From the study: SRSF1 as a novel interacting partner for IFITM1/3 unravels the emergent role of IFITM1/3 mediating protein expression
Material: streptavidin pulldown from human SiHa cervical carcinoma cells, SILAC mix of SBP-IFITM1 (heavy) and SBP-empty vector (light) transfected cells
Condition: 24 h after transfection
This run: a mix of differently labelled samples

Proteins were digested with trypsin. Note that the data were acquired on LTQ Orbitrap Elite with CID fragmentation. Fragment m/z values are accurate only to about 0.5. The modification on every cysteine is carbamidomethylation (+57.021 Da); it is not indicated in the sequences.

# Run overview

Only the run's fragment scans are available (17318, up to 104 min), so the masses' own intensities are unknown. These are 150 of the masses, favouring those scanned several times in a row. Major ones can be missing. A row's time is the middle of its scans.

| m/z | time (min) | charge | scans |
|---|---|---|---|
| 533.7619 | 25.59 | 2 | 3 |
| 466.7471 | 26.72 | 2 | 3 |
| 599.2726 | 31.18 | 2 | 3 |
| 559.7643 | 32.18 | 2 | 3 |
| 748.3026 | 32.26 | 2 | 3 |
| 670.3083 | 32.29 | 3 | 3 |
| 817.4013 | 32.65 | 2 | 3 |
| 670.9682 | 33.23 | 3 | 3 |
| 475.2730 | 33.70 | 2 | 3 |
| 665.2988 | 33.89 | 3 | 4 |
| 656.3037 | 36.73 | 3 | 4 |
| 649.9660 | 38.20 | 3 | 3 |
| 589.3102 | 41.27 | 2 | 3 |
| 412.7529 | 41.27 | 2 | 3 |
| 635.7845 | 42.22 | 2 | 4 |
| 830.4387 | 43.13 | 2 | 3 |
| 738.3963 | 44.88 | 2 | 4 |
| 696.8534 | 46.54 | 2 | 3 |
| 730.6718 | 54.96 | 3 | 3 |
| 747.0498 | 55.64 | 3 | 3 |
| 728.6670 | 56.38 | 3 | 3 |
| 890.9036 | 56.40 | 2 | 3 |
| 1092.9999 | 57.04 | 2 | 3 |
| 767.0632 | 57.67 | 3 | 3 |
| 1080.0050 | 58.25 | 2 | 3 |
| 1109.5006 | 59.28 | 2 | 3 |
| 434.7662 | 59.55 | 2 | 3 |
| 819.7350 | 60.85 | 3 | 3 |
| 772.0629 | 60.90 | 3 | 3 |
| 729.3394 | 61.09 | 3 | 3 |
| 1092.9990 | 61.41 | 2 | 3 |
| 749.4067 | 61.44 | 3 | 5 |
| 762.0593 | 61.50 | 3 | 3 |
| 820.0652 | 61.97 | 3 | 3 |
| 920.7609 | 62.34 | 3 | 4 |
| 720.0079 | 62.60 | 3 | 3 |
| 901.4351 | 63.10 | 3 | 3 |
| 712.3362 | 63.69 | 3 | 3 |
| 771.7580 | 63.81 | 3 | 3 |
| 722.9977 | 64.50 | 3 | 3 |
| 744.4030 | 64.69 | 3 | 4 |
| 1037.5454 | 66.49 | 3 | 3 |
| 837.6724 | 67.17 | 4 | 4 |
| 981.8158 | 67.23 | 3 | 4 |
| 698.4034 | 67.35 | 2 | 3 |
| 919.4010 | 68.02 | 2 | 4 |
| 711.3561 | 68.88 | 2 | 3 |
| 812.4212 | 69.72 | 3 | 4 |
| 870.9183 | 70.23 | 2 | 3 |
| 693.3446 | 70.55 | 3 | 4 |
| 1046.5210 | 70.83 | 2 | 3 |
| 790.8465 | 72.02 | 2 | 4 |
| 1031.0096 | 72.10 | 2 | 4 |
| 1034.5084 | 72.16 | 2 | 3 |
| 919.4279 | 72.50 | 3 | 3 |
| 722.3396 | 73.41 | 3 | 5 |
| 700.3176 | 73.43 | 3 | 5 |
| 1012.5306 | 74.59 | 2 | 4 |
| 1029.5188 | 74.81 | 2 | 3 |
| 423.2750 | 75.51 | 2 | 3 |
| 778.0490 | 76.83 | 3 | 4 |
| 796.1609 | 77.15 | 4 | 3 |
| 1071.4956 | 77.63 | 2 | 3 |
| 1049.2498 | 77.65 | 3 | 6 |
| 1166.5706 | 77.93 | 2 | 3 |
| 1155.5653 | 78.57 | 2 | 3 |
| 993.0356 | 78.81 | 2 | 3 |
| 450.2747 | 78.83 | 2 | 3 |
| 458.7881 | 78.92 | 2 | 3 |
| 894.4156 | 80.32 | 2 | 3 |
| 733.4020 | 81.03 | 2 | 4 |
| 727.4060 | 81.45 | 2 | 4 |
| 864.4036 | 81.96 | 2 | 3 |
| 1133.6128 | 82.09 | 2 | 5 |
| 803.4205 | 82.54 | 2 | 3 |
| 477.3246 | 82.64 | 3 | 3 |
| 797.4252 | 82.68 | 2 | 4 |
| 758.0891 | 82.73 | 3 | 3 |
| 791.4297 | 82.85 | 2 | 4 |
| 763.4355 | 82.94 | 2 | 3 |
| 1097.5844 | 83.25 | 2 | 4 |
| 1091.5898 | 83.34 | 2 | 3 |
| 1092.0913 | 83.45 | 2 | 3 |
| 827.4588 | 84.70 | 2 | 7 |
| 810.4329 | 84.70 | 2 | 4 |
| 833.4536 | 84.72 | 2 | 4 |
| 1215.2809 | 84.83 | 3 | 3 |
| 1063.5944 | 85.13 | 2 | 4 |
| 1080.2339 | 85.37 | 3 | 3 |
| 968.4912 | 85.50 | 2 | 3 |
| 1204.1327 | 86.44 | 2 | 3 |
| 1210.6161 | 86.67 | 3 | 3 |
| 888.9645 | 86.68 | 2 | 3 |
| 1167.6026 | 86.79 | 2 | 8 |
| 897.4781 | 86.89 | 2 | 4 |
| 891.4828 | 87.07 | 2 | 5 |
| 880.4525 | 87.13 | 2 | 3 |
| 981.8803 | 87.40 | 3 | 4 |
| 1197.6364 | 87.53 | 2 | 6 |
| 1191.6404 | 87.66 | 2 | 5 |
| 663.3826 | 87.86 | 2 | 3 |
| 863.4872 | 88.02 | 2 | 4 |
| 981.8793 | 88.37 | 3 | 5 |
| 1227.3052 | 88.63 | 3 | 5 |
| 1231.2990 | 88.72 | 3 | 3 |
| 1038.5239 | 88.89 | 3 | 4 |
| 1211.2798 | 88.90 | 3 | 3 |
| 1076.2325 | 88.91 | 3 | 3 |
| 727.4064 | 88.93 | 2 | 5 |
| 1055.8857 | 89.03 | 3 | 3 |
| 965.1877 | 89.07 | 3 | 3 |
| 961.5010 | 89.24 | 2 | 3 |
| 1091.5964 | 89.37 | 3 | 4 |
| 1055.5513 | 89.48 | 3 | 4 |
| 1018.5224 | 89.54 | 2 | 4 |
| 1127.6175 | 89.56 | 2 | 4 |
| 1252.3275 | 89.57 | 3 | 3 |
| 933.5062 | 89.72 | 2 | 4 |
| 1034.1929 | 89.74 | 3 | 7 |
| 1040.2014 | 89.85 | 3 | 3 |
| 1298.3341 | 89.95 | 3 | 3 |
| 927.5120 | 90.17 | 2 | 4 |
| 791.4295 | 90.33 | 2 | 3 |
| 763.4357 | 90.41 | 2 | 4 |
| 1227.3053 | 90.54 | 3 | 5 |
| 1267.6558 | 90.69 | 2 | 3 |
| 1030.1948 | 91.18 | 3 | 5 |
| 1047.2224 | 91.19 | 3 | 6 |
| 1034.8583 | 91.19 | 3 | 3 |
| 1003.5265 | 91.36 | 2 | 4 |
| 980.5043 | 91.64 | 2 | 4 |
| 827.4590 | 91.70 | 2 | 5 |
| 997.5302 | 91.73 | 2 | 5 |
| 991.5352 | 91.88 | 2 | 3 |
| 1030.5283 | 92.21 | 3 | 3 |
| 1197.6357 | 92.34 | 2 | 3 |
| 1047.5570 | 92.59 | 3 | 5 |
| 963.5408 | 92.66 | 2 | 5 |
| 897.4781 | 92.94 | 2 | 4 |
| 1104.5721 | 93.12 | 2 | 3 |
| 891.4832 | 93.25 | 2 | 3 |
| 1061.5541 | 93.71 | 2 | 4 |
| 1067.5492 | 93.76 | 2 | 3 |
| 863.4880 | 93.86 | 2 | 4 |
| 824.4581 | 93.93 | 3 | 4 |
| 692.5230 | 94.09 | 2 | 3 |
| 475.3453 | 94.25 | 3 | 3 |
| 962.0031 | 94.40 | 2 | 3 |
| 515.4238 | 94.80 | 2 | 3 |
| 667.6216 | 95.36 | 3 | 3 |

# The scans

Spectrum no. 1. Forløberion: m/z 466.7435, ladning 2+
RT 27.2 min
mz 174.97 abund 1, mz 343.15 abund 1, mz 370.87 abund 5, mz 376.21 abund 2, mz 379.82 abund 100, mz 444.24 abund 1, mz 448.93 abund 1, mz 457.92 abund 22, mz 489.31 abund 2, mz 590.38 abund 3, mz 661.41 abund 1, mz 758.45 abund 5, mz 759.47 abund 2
Putative peptide: SSPATADKR
Match confidence: 0.99
Source protein: Protein Shroom3 (SHROOM3, Q8TF72)
Interpreted peaks: 379.82: y7(2+) or b8(2+), 457.92: precursor-H2O(2+), 590.38: y5, 489.31: y4, 444.24: b5, 661.41: y6, 343.15: b4

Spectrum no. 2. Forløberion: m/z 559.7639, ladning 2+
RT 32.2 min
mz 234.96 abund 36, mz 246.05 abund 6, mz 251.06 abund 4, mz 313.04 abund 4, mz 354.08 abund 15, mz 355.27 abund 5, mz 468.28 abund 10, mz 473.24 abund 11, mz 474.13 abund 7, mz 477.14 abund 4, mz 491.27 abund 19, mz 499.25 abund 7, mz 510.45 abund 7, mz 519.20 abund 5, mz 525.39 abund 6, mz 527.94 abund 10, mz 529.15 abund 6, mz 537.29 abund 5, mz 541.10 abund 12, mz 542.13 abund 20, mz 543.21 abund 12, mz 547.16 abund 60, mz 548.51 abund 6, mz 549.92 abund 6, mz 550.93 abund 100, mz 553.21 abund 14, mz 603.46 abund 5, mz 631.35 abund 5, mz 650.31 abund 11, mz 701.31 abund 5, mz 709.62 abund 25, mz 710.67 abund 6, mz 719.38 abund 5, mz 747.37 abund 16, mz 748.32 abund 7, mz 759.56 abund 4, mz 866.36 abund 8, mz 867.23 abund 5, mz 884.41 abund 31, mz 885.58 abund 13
Putative peptide: HPHPHLSFM[+15.9949]
Match confidence: 0.99
Source protein: Kappa-casein (CSN3, P02668, Bos taurus), a common contaminant
Interpreted peaks: 550.93: precursor-H2O(2+), 234.96: b2, 884.41: y7, 491.27: y8(2+), 747.37: y6, 354.08: b3-H2O, 885.58: y7 iso1, 650.31: y5, 866.36: y7-H2O, 748.32: y6 iso1, 719.38: b6, 701.31: b6-H2O, 867.23: y7-H2O iso1, 355.27: b3-H2O iso1, 313.04: y2

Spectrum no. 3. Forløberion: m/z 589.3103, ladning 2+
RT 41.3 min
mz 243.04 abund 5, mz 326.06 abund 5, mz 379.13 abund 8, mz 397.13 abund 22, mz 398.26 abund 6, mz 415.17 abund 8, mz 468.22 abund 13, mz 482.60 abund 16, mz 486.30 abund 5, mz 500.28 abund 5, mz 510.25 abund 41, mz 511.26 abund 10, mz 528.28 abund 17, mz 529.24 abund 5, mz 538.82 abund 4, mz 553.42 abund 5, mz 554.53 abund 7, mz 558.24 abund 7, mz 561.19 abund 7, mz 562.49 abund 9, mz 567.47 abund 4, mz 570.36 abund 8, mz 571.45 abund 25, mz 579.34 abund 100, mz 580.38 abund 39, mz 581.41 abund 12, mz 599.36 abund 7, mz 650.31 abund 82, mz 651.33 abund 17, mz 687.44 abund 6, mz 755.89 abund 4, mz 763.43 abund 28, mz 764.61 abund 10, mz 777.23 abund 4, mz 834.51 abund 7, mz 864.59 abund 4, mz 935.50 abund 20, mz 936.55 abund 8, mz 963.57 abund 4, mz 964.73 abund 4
Putative peptide: EITALAPSTM[+15.9949]K
Match confidence: 0.99
Source protein: Actin, cytoplasmic 2 (ACTG1, P63261) (or a close relative)
Interpreted peaks: 579.34: y5, 650.31: y6, 510.25: b5-H2O, 763.43: y7, 397.13: b4-H2O, 935.50: y9, 528.28: b5, 651.33: y6 iso1, 468.22: y9(2+), 764.61: y7 iso1, 511.26: b5-H2O iso1, 415.17: b4, 936.55: y9 iso1, 599.36: b6, 834.51: y8, 561.19: y5-H2O, 243.04: b2, 500.28: a5, 529.24: b5 iso1

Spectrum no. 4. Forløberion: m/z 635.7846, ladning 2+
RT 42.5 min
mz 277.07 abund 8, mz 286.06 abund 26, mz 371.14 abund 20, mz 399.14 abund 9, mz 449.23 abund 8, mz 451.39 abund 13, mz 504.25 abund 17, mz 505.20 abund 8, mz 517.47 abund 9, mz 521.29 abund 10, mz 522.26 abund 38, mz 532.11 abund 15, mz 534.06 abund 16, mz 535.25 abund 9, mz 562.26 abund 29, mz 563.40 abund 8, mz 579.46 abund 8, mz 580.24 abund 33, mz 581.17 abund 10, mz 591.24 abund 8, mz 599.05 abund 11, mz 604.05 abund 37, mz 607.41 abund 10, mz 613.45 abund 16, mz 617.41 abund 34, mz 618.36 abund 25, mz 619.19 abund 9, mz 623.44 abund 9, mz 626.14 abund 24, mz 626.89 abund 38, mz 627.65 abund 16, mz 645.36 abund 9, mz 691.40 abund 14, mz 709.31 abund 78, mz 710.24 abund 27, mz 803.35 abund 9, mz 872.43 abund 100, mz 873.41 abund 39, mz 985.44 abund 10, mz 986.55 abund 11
Putative peptide: LGDLYEEEM[+15.9949]R
Match confidence: 0.99
Source protein: Vimentin (VIM, P08670)
Interpreted peaks: 872.43: y6, 709.31: y5, 873.41: y6 iso1, 626.89: precursor-H2O(2+), 580.24: y4, 562.26: b5, 710.24: y5 iso1, 286.06: b3, 691.40: b6, 985.44: y7, 581.17: y4 iso1, 399.14: b4, 563.40: b5 iso1, 579.46: y9(2+)

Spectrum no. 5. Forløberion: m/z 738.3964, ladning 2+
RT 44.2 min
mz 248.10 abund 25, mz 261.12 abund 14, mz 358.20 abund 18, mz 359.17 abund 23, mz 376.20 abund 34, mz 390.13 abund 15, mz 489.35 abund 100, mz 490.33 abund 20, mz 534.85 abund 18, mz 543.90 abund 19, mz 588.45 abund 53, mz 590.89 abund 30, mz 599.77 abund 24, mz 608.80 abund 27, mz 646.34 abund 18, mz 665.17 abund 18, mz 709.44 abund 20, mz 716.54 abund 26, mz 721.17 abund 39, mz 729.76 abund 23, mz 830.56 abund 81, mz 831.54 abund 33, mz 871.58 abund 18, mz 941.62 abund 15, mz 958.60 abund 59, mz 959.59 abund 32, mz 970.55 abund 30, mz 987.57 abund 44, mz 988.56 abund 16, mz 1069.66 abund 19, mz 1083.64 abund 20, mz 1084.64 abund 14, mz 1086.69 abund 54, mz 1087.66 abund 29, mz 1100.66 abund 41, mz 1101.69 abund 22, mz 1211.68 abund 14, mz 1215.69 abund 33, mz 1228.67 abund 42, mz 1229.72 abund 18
Putative peptide: FLEQQNQVLQTK
Match confidence: 0.99
Source protein: Keratin, type II cytoskeletal 1 (KRT1, P04264) (or a close relative), a common contaminant
Interpreted peaks: 489.35: y4, 830.56: y7, 958.60: y8, 1086.69: y9, 588.45: y5, 987.57: b8, 1228.67: b10, 1100.66: b9, 376.20: y3, 831.54: y7 iso1, 1215.69: y10, 959.59: y8 iso1, 970.55: b8-NH3, 1087.66: y9 iso1, 716.54: y6, 248.10: y2, 729.76: precursor-H2O(2+), 359.17: y3-NH3 or y6(2+), 1101.69: b9 iso1, 1083.64: b9-NH3, 1069.66: y9-NH3, 543.90: y9(2+), 534.85: y9-H2O(2+), 646.34: b5, 1229.72: b10 iso1, 665.17: y11(2+), 358.20: y3-H2O, 988.56: b8 iso1, 390.13: b3, 941.62: y8-NH3, 261.12: b2, 1084.64: b9-NH3 iso1, 1211.68: b10-NH3

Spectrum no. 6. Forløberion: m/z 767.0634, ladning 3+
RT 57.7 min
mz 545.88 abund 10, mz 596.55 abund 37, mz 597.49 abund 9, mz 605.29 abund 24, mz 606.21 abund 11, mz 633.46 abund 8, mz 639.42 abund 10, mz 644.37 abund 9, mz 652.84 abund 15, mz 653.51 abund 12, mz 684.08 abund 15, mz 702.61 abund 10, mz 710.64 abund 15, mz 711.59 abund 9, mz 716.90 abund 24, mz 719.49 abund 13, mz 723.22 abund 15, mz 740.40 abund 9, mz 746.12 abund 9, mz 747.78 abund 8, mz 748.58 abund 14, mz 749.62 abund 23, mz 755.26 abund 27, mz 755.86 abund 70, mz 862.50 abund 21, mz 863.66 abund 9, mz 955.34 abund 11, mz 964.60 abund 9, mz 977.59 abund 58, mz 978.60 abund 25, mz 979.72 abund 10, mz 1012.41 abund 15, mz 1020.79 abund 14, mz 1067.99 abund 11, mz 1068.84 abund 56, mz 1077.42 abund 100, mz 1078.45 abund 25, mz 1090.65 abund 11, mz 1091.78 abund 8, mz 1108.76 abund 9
Putative peptide: IITHPNFNGNTLDNDIM[+15.9949]LIK
Match confidence: 0.90
Source protein: Trypsin (P00761, Sus scrofa), a common contaminant
Interpreted peaks: 1077.42: b19(2+), 977.59: y8, 596.55: y10(2+), 978.60: y8 iso1, 605.29: b11(2+), 862.50: y7, 1020.79: b18(2+), 748.58: y6, 719.49: b13(2+), 1090.65: y9, 545.88: y9(2+) or b10-H2O(2+), 1108.76: b10, 863.66: y7 iso1, 633.46: y5, 1091.78: y9 iso1

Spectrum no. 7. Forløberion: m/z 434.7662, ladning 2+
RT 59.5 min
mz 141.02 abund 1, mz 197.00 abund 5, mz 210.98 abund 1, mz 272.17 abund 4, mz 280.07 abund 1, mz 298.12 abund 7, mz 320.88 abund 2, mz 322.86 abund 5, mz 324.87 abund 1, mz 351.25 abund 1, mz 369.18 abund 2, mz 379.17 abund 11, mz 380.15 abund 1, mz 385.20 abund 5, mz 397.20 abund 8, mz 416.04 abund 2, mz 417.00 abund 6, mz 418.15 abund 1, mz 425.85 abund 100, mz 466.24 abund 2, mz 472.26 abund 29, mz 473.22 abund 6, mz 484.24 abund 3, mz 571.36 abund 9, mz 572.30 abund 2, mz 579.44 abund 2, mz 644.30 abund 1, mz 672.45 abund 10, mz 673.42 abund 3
Putative peptide: LSPVISPR
Match confidence: 0.75
Lower-ranked matches: LSPVSIPR 0.10; another sequence or form 0.15
Source protein: Isoform 5 of 3',5'-cyclic-AMP phosphodiesterase 4D (PDE4D, Q08499-6) (or a close relative), if the peptide is right
Interpreted peaks (top candidate): 425.85: precursor-H2O(2+), 472.26: y4, 379.17: b4-H2O, 571.36: y5, 397.20: b4, 298.12: b3, 473.22: y4 iso1, 272.17: y2, 579.44: b6-H2O, 572.30: y5 iso1, 380.15: b4-H2O iso1

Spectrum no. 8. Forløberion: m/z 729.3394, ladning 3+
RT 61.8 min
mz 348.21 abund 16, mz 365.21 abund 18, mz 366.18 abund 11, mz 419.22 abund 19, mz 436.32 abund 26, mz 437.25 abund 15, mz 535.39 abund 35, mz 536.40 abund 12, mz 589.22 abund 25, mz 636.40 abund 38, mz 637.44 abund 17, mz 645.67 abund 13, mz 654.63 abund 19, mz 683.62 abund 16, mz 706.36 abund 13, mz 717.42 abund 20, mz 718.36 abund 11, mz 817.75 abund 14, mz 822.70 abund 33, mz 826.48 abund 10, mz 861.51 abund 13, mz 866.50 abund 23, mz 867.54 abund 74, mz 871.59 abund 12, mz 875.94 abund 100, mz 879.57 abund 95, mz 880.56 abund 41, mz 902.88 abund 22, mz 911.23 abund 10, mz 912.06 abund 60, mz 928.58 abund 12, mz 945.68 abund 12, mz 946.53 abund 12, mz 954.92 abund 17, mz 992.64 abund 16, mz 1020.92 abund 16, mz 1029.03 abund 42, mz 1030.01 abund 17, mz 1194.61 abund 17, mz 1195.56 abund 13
Putative peptide: YDSAPATDGSGTALGWTVAW[+31.9898]K
Match confidence: 0.90
Source protein: Streptavidin (P22629, Streptomyces avidinii), a common contaminant
Interpreted peaks: 879.57: y7, 880.56: y7 iso1, 636.40: y5, 535.39: y4, 822.70: y6, 436.32: y3, 419.22: b4-H2O or y3-NH3, 654.63: b14(2+), 365.21: y2, 637.44: y5 iso1, 954.92: y19(2+), 1194.61: b13, 1020.92: b20(2+), 683.62: y13(2+), 348.21: b3-H2O or y2-NH3, 992.64: y8, 706.36: b7, 1195.56: b13 iso1, 861.51: y7-H2O, 536.40: y4 iso1, 945.68: y19-H2O(2+), 826.48: b17(2+), 911.23: y18(2+)

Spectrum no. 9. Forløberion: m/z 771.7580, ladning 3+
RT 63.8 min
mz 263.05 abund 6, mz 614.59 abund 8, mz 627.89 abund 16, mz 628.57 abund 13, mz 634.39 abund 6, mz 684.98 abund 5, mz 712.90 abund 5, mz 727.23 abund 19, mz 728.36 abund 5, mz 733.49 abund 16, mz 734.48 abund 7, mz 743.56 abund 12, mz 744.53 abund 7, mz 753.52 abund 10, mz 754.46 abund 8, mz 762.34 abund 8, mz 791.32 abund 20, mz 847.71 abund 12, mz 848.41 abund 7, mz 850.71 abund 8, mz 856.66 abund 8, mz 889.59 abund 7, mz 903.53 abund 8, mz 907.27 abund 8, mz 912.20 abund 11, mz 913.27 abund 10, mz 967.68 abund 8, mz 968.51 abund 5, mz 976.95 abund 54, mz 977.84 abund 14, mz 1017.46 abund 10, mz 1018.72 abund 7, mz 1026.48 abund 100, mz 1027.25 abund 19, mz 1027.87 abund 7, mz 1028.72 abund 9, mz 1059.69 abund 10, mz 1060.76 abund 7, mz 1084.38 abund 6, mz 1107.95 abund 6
Putative peptide: VYVEELKPTPEGDLEILLQK
Match confidence: 0.99
Source protein: Beta-lactoglobulin (LGB, P02754, Bos taurus), a common contaminant
Interpreted peaks: 1026.48: y18(2+), 976.95: y17(2+), 791.32: y14(2+), 727.23: y13(2+), 627.89: y11(2+), 733.49: b6, 743.56: y6, 847.71: y15(2+), 912.20: y16(2+), 1059.69: b9, 1028.72: y9, 850.71: b15(2+), 614.59: y5, 907.27: b16(2+), 967.68: y17-H2O(2+), 856.66: y7, 1060.76: b9 iso1, 734.48: b6 iso1, 744.53: y6 iso1, 634.39: b11-H2O(2+), 1107.95: y19(2+), 1084.38: b19(2+)

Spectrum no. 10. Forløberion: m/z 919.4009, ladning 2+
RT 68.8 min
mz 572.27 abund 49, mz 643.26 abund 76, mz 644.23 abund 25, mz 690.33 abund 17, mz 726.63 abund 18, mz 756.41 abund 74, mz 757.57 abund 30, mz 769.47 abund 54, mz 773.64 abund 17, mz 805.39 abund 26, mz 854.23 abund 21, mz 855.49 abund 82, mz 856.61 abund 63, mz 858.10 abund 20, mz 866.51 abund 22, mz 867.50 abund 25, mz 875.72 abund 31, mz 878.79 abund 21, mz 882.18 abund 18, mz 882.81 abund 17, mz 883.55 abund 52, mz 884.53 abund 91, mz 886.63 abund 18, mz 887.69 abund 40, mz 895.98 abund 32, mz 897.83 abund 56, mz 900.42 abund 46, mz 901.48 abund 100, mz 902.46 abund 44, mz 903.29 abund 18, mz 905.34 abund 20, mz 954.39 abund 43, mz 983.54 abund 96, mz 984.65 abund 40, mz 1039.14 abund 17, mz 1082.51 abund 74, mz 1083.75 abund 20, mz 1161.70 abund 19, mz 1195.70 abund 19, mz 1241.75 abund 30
Putative peptide: [+42.0106]-DDDIAALVVDNGSGM[+15.9949]CK
Match confidence: 0.90
Source protein: Actin, cytoplasmic 1 (ACTB, P60709)
Interpreted peaks: 983.54: y9, 884.53: y8, 855.49: b8, 643.26: b6, 1082.51: y10, 756.41: b7, 769.47: y7, 572.27: b5, 954.39: b9, 984.65: y9 iso1, 757.57: b7 iso1, 644.23: b6 iso1, 1195.70: y11

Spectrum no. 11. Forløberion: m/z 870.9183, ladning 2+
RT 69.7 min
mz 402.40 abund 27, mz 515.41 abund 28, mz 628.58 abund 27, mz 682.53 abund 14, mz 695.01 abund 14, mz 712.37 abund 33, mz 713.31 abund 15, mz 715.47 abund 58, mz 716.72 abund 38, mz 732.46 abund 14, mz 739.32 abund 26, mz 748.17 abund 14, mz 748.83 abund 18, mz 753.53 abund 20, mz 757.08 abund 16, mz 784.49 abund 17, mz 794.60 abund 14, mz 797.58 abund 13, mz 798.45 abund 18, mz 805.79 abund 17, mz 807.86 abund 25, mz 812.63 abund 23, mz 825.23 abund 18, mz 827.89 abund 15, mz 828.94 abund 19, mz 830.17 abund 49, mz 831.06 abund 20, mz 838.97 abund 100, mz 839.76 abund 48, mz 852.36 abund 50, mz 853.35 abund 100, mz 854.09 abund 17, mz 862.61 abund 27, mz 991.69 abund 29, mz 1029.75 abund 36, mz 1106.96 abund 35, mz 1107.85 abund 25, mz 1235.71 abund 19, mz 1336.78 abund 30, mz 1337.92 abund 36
Putative peptide: M[+15.9949]PCTEDYLSLILNR
Match confidence: 0.99
Source protein: Albumin (ALB, P02769, Bos taurus), a common contaminant
Interpreted peaks: 715.47: y6, 1106.96: y9, 1336.78: y11, 991.69: y8, 515.41: y4, 402.40: y3, 628.58: y5, 1107.85: y9 iso1, 1235.71: y10, 748.83: y12(2+), 732.46: b6-H2O, 797.58: y13(2+)

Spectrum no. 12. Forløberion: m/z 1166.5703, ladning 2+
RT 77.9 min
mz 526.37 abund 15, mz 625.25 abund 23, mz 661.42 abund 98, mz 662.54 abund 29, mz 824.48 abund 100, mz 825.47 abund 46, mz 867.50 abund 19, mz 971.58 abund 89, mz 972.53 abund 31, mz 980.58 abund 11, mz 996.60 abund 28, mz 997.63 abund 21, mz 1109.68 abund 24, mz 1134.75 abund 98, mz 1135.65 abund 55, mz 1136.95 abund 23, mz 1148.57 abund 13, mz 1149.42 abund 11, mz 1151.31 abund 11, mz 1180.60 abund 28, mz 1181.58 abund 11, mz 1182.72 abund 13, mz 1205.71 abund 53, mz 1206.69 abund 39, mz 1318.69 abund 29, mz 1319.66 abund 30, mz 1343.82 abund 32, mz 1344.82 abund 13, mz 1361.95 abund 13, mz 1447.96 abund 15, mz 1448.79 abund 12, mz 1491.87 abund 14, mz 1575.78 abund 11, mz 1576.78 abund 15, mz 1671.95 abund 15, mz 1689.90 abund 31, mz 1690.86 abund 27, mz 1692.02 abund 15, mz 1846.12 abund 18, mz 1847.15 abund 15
Putative peptide: EPM[+15.9949]IGVNQELAYFYPELFR
Match confidence: 0.99
Source protein: Alpha-S1-casein (CSN1S1, P02662, Bos taurus), a common contaminant
Interpreted peaks: 824.48: y6, 661.42: y5, 1134.75: y8, 971.58: y7, 1135.65: y8 iso1, 1205.71: y9, 825.47: y6 iso1, 1206.69: y9 iso1, 1689.90: y13, 972.53: y7 iso1, 662.54: y5 iso1, 1318.69: y10, 996.60: b9-H2O, 1180.60: b11-H2O, 1690.86: y13 iso1, 1109.68: b10-H2O, 625.25: b6-H2O, 997.63: b9-H2O iso1, 867.50: b8-H2O, 1846.12: y15, 1671.95: b14 or y13-H2O, 526.37: b5-H2O, 1447.96: y11, 1847.15: y15 iso1, 1448.79: y11 iso1, 1575.78: y12

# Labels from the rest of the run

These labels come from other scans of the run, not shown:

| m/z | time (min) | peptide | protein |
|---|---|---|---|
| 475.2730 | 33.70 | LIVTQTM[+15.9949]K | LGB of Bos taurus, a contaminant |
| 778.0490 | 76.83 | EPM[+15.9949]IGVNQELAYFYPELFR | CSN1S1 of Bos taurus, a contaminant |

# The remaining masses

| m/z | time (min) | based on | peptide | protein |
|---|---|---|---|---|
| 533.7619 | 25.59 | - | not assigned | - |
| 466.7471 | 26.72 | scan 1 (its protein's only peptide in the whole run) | SSPATADKR | SHROOM3 (rests on one peptide) |
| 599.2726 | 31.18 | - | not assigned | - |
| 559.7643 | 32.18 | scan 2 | HPHPHLSFM[+15.9949] | CSN3 of Bos taurus, a contaminant |
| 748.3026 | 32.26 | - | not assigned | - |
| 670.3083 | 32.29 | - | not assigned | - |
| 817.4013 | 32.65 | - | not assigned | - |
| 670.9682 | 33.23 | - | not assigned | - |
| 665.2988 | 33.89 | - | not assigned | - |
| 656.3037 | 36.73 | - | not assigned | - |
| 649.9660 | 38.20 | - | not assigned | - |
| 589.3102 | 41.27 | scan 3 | EITALAPSTM[+15.9949]K | ACTG1 (or a close relative) |
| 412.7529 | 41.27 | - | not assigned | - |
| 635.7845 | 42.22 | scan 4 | LGDLYEEEM[+15.9949]R | VIM |
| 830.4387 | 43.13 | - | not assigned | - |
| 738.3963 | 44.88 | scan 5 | FLEQQNQVLQTK | KRT1 (or a close relative), a contaminant |
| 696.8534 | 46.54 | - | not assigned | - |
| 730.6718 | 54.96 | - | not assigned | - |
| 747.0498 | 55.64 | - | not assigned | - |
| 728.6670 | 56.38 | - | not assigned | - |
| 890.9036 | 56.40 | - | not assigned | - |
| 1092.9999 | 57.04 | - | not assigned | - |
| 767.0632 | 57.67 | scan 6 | IITHPNFNGNTLDNDIM[+15.9949]LIK | Trypsin (P00761) of Sus scrofa, a contaminant |
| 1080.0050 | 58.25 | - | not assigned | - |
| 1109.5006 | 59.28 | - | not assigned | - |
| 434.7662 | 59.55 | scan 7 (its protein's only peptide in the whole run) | LSPVISPR (uncertain) | PDE4D (or a close relative), if the peptide is right (rests on one peptide) |
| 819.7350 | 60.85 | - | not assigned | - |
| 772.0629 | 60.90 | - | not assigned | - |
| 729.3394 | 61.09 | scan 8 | YDSAPATDGSGTALGWTVAW[+31.9898]K | Streptavidin (P22629) of Streptomyces avidinii, a contaminant |
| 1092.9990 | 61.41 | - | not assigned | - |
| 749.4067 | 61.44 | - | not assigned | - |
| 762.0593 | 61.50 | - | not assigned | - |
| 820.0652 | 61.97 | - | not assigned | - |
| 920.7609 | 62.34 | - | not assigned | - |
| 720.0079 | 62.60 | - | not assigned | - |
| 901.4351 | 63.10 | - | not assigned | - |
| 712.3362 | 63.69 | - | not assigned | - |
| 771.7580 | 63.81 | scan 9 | VYVEELKPTPEGDLEILLQK | LGB of Bos taurus, a contaminant |
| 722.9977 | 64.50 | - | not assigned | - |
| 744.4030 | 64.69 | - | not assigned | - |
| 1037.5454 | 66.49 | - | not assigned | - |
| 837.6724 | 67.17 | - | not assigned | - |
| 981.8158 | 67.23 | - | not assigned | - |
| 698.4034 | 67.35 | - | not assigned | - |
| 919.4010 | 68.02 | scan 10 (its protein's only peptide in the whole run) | [+42.0106]-DDDIAALVVDNGSGM[+15.9949]CK | ACTB (rests on one peptide) |
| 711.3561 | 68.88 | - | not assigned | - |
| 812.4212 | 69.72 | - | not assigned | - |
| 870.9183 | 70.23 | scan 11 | M[+15.9949]PCTEDYLSLILNR | ALB of Bos taurus, a contaminant |
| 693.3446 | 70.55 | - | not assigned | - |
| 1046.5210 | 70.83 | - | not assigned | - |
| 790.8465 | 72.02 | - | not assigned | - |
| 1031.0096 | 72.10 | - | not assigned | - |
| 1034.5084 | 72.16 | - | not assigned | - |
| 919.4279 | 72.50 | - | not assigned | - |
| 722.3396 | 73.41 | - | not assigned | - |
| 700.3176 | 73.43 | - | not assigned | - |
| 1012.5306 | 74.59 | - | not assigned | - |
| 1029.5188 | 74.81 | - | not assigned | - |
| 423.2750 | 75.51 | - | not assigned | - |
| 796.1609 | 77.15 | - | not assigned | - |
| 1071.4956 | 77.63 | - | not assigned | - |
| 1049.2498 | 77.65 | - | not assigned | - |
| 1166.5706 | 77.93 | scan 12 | EPM[+15.9949]IGVNQELAYFYPELFR | CSN1S1 of Bos taurus, a contaminant |
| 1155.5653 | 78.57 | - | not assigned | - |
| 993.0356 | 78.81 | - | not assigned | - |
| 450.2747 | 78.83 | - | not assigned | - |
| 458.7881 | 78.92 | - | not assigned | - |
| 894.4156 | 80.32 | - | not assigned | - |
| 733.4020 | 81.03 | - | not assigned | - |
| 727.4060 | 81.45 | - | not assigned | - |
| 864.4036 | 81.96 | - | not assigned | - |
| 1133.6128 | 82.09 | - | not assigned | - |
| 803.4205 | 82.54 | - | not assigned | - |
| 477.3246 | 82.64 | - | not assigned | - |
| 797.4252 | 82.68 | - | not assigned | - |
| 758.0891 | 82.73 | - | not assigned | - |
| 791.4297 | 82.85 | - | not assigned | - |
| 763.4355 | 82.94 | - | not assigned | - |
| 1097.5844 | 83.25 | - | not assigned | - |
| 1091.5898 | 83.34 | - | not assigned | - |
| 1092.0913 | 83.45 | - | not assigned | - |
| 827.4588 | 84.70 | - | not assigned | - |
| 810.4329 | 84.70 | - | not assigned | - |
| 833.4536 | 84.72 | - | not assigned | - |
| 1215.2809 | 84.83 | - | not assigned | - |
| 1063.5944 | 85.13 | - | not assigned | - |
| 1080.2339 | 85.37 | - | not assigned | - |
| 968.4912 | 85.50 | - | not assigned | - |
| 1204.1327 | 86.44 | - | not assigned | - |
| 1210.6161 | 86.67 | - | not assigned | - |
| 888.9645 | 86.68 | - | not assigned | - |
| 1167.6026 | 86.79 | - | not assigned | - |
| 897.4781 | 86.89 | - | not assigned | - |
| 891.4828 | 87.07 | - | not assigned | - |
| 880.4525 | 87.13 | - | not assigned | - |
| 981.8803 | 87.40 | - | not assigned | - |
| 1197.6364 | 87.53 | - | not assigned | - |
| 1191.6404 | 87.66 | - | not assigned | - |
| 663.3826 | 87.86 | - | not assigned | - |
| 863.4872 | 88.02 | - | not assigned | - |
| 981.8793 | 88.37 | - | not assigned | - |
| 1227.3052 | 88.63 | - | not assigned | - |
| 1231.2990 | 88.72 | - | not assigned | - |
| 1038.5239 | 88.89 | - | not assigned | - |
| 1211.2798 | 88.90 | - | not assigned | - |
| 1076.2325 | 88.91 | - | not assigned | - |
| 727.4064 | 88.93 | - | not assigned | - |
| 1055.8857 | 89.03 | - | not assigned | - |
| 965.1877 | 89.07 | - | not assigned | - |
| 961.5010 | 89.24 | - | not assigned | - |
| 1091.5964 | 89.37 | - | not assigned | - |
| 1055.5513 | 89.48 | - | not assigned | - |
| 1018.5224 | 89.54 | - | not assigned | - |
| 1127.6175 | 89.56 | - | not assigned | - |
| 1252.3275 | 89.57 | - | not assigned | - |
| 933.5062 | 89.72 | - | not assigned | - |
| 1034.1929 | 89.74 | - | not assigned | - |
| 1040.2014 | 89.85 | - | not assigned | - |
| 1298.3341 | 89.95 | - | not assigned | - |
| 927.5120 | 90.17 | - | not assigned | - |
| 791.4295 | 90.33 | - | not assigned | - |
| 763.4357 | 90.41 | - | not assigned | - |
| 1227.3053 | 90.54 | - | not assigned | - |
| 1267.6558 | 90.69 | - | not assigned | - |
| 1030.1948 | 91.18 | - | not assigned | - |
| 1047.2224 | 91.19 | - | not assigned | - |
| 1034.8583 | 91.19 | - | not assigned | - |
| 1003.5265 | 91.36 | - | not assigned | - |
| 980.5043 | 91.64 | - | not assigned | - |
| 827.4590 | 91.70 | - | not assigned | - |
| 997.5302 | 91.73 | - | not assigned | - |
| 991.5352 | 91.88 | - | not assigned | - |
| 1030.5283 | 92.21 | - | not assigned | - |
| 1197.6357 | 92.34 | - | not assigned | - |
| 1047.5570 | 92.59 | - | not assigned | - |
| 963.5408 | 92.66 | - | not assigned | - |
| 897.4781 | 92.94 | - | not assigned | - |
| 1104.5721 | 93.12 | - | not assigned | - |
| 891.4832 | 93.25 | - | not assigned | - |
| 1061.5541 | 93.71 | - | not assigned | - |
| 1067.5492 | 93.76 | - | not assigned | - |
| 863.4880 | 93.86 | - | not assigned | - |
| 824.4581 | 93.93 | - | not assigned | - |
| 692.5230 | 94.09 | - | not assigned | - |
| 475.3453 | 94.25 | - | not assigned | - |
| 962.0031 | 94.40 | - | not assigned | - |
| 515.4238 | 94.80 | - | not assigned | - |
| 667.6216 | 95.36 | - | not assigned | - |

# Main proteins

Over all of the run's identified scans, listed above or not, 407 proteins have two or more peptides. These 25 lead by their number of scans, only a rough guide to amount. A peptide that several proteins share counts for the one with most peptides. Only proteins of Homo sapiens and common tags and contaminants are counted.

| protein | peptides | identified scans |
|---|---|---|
| Streptavidin (P22629, Streptomyces avidinii), a common contaminant | 56 | 618 |
| Plectin (PLEC, Q15149) | 216 | 272 |
| Albumin (ALB, P02769, Bos taurus), a common contaminant | 93 | 160 |
| Keratin, type II cytoskeletal 1 (KRT1, P04264), a common contaminant | 69 | 143 |
| Myosin-9 (MYH9, P35579) | 103 | 129 |
| Vimentin (VIM, P08670) | 56 | 129 |
| Keratin, type I cytoskeletal 10 (KRT10, P13645), a common contaminant | 59 | 111 |
| Keratin, type I cytoskeletal 9 (KRT9, P35527), a common contaminant | 52 | 111 |
| Trypsin (P00761, Sus scrofa), a common contaminant | 29 | 90 |
| Alpha-S1-casein (CSN1S1, P02662, Bos taurus), a common contaminant | 20 | 85 |
| Actin, cytoplasmic 2 (ACTG1, P63261) | 29 | 81 |
| Methylcrotonoyl-CoA carboxylase beta chain, mitochondrial (MCCC2, Q9HCC0) | 36 | 76 |
| Acetyl-CoA carboxylase 1 (ACACA, Q13085) | 59 | 72 |
| Keratin, type II cytoskeletal 2 epidermal (KRT2, P35908), a common contaminant | 43 | 55 |
| Beta-lactoglobulin (LGB, P02754, Bos taurus), a common contaminant | 27 | 53 |
| Propionyl-CoA carboxylase beta chain, mitochondrial (PCCB, P05166) | 25 | 48 |
| Tubulin beta-4B chain (TUBB4B, P68371) | 22 | 41 |
| Methylcrotonoyl-CoA carboxylase subunit alpha, mitochondrial (MCCC1, Q96RQ3) | 23 | 39 |
| 60 kDa heat shock protein, mitochondrial (HSPD1, P10809) | 22 | 38 |
| Kappa-casein (CSN3, P02668, Bos taurus), a common contaminant | 17 | 34 |
| DNA-dependent protein kinase catalytic subunit (PRKDC, P78527) | 31 | 33 |
| Prelamin-A/C (LMNA, P02545) | 26 | 33 |
| Keratin, type I cytoskeletal 14 (KRT14, P02533), a common contaminant | 25 | 33 |
| Far upstream element-binding protein 2 (KHSRP, Q92945) | 21 | 32 |
| Heat shock protein HSP 90-alpha (HSP90AA1, P07900) | 20 | 31 |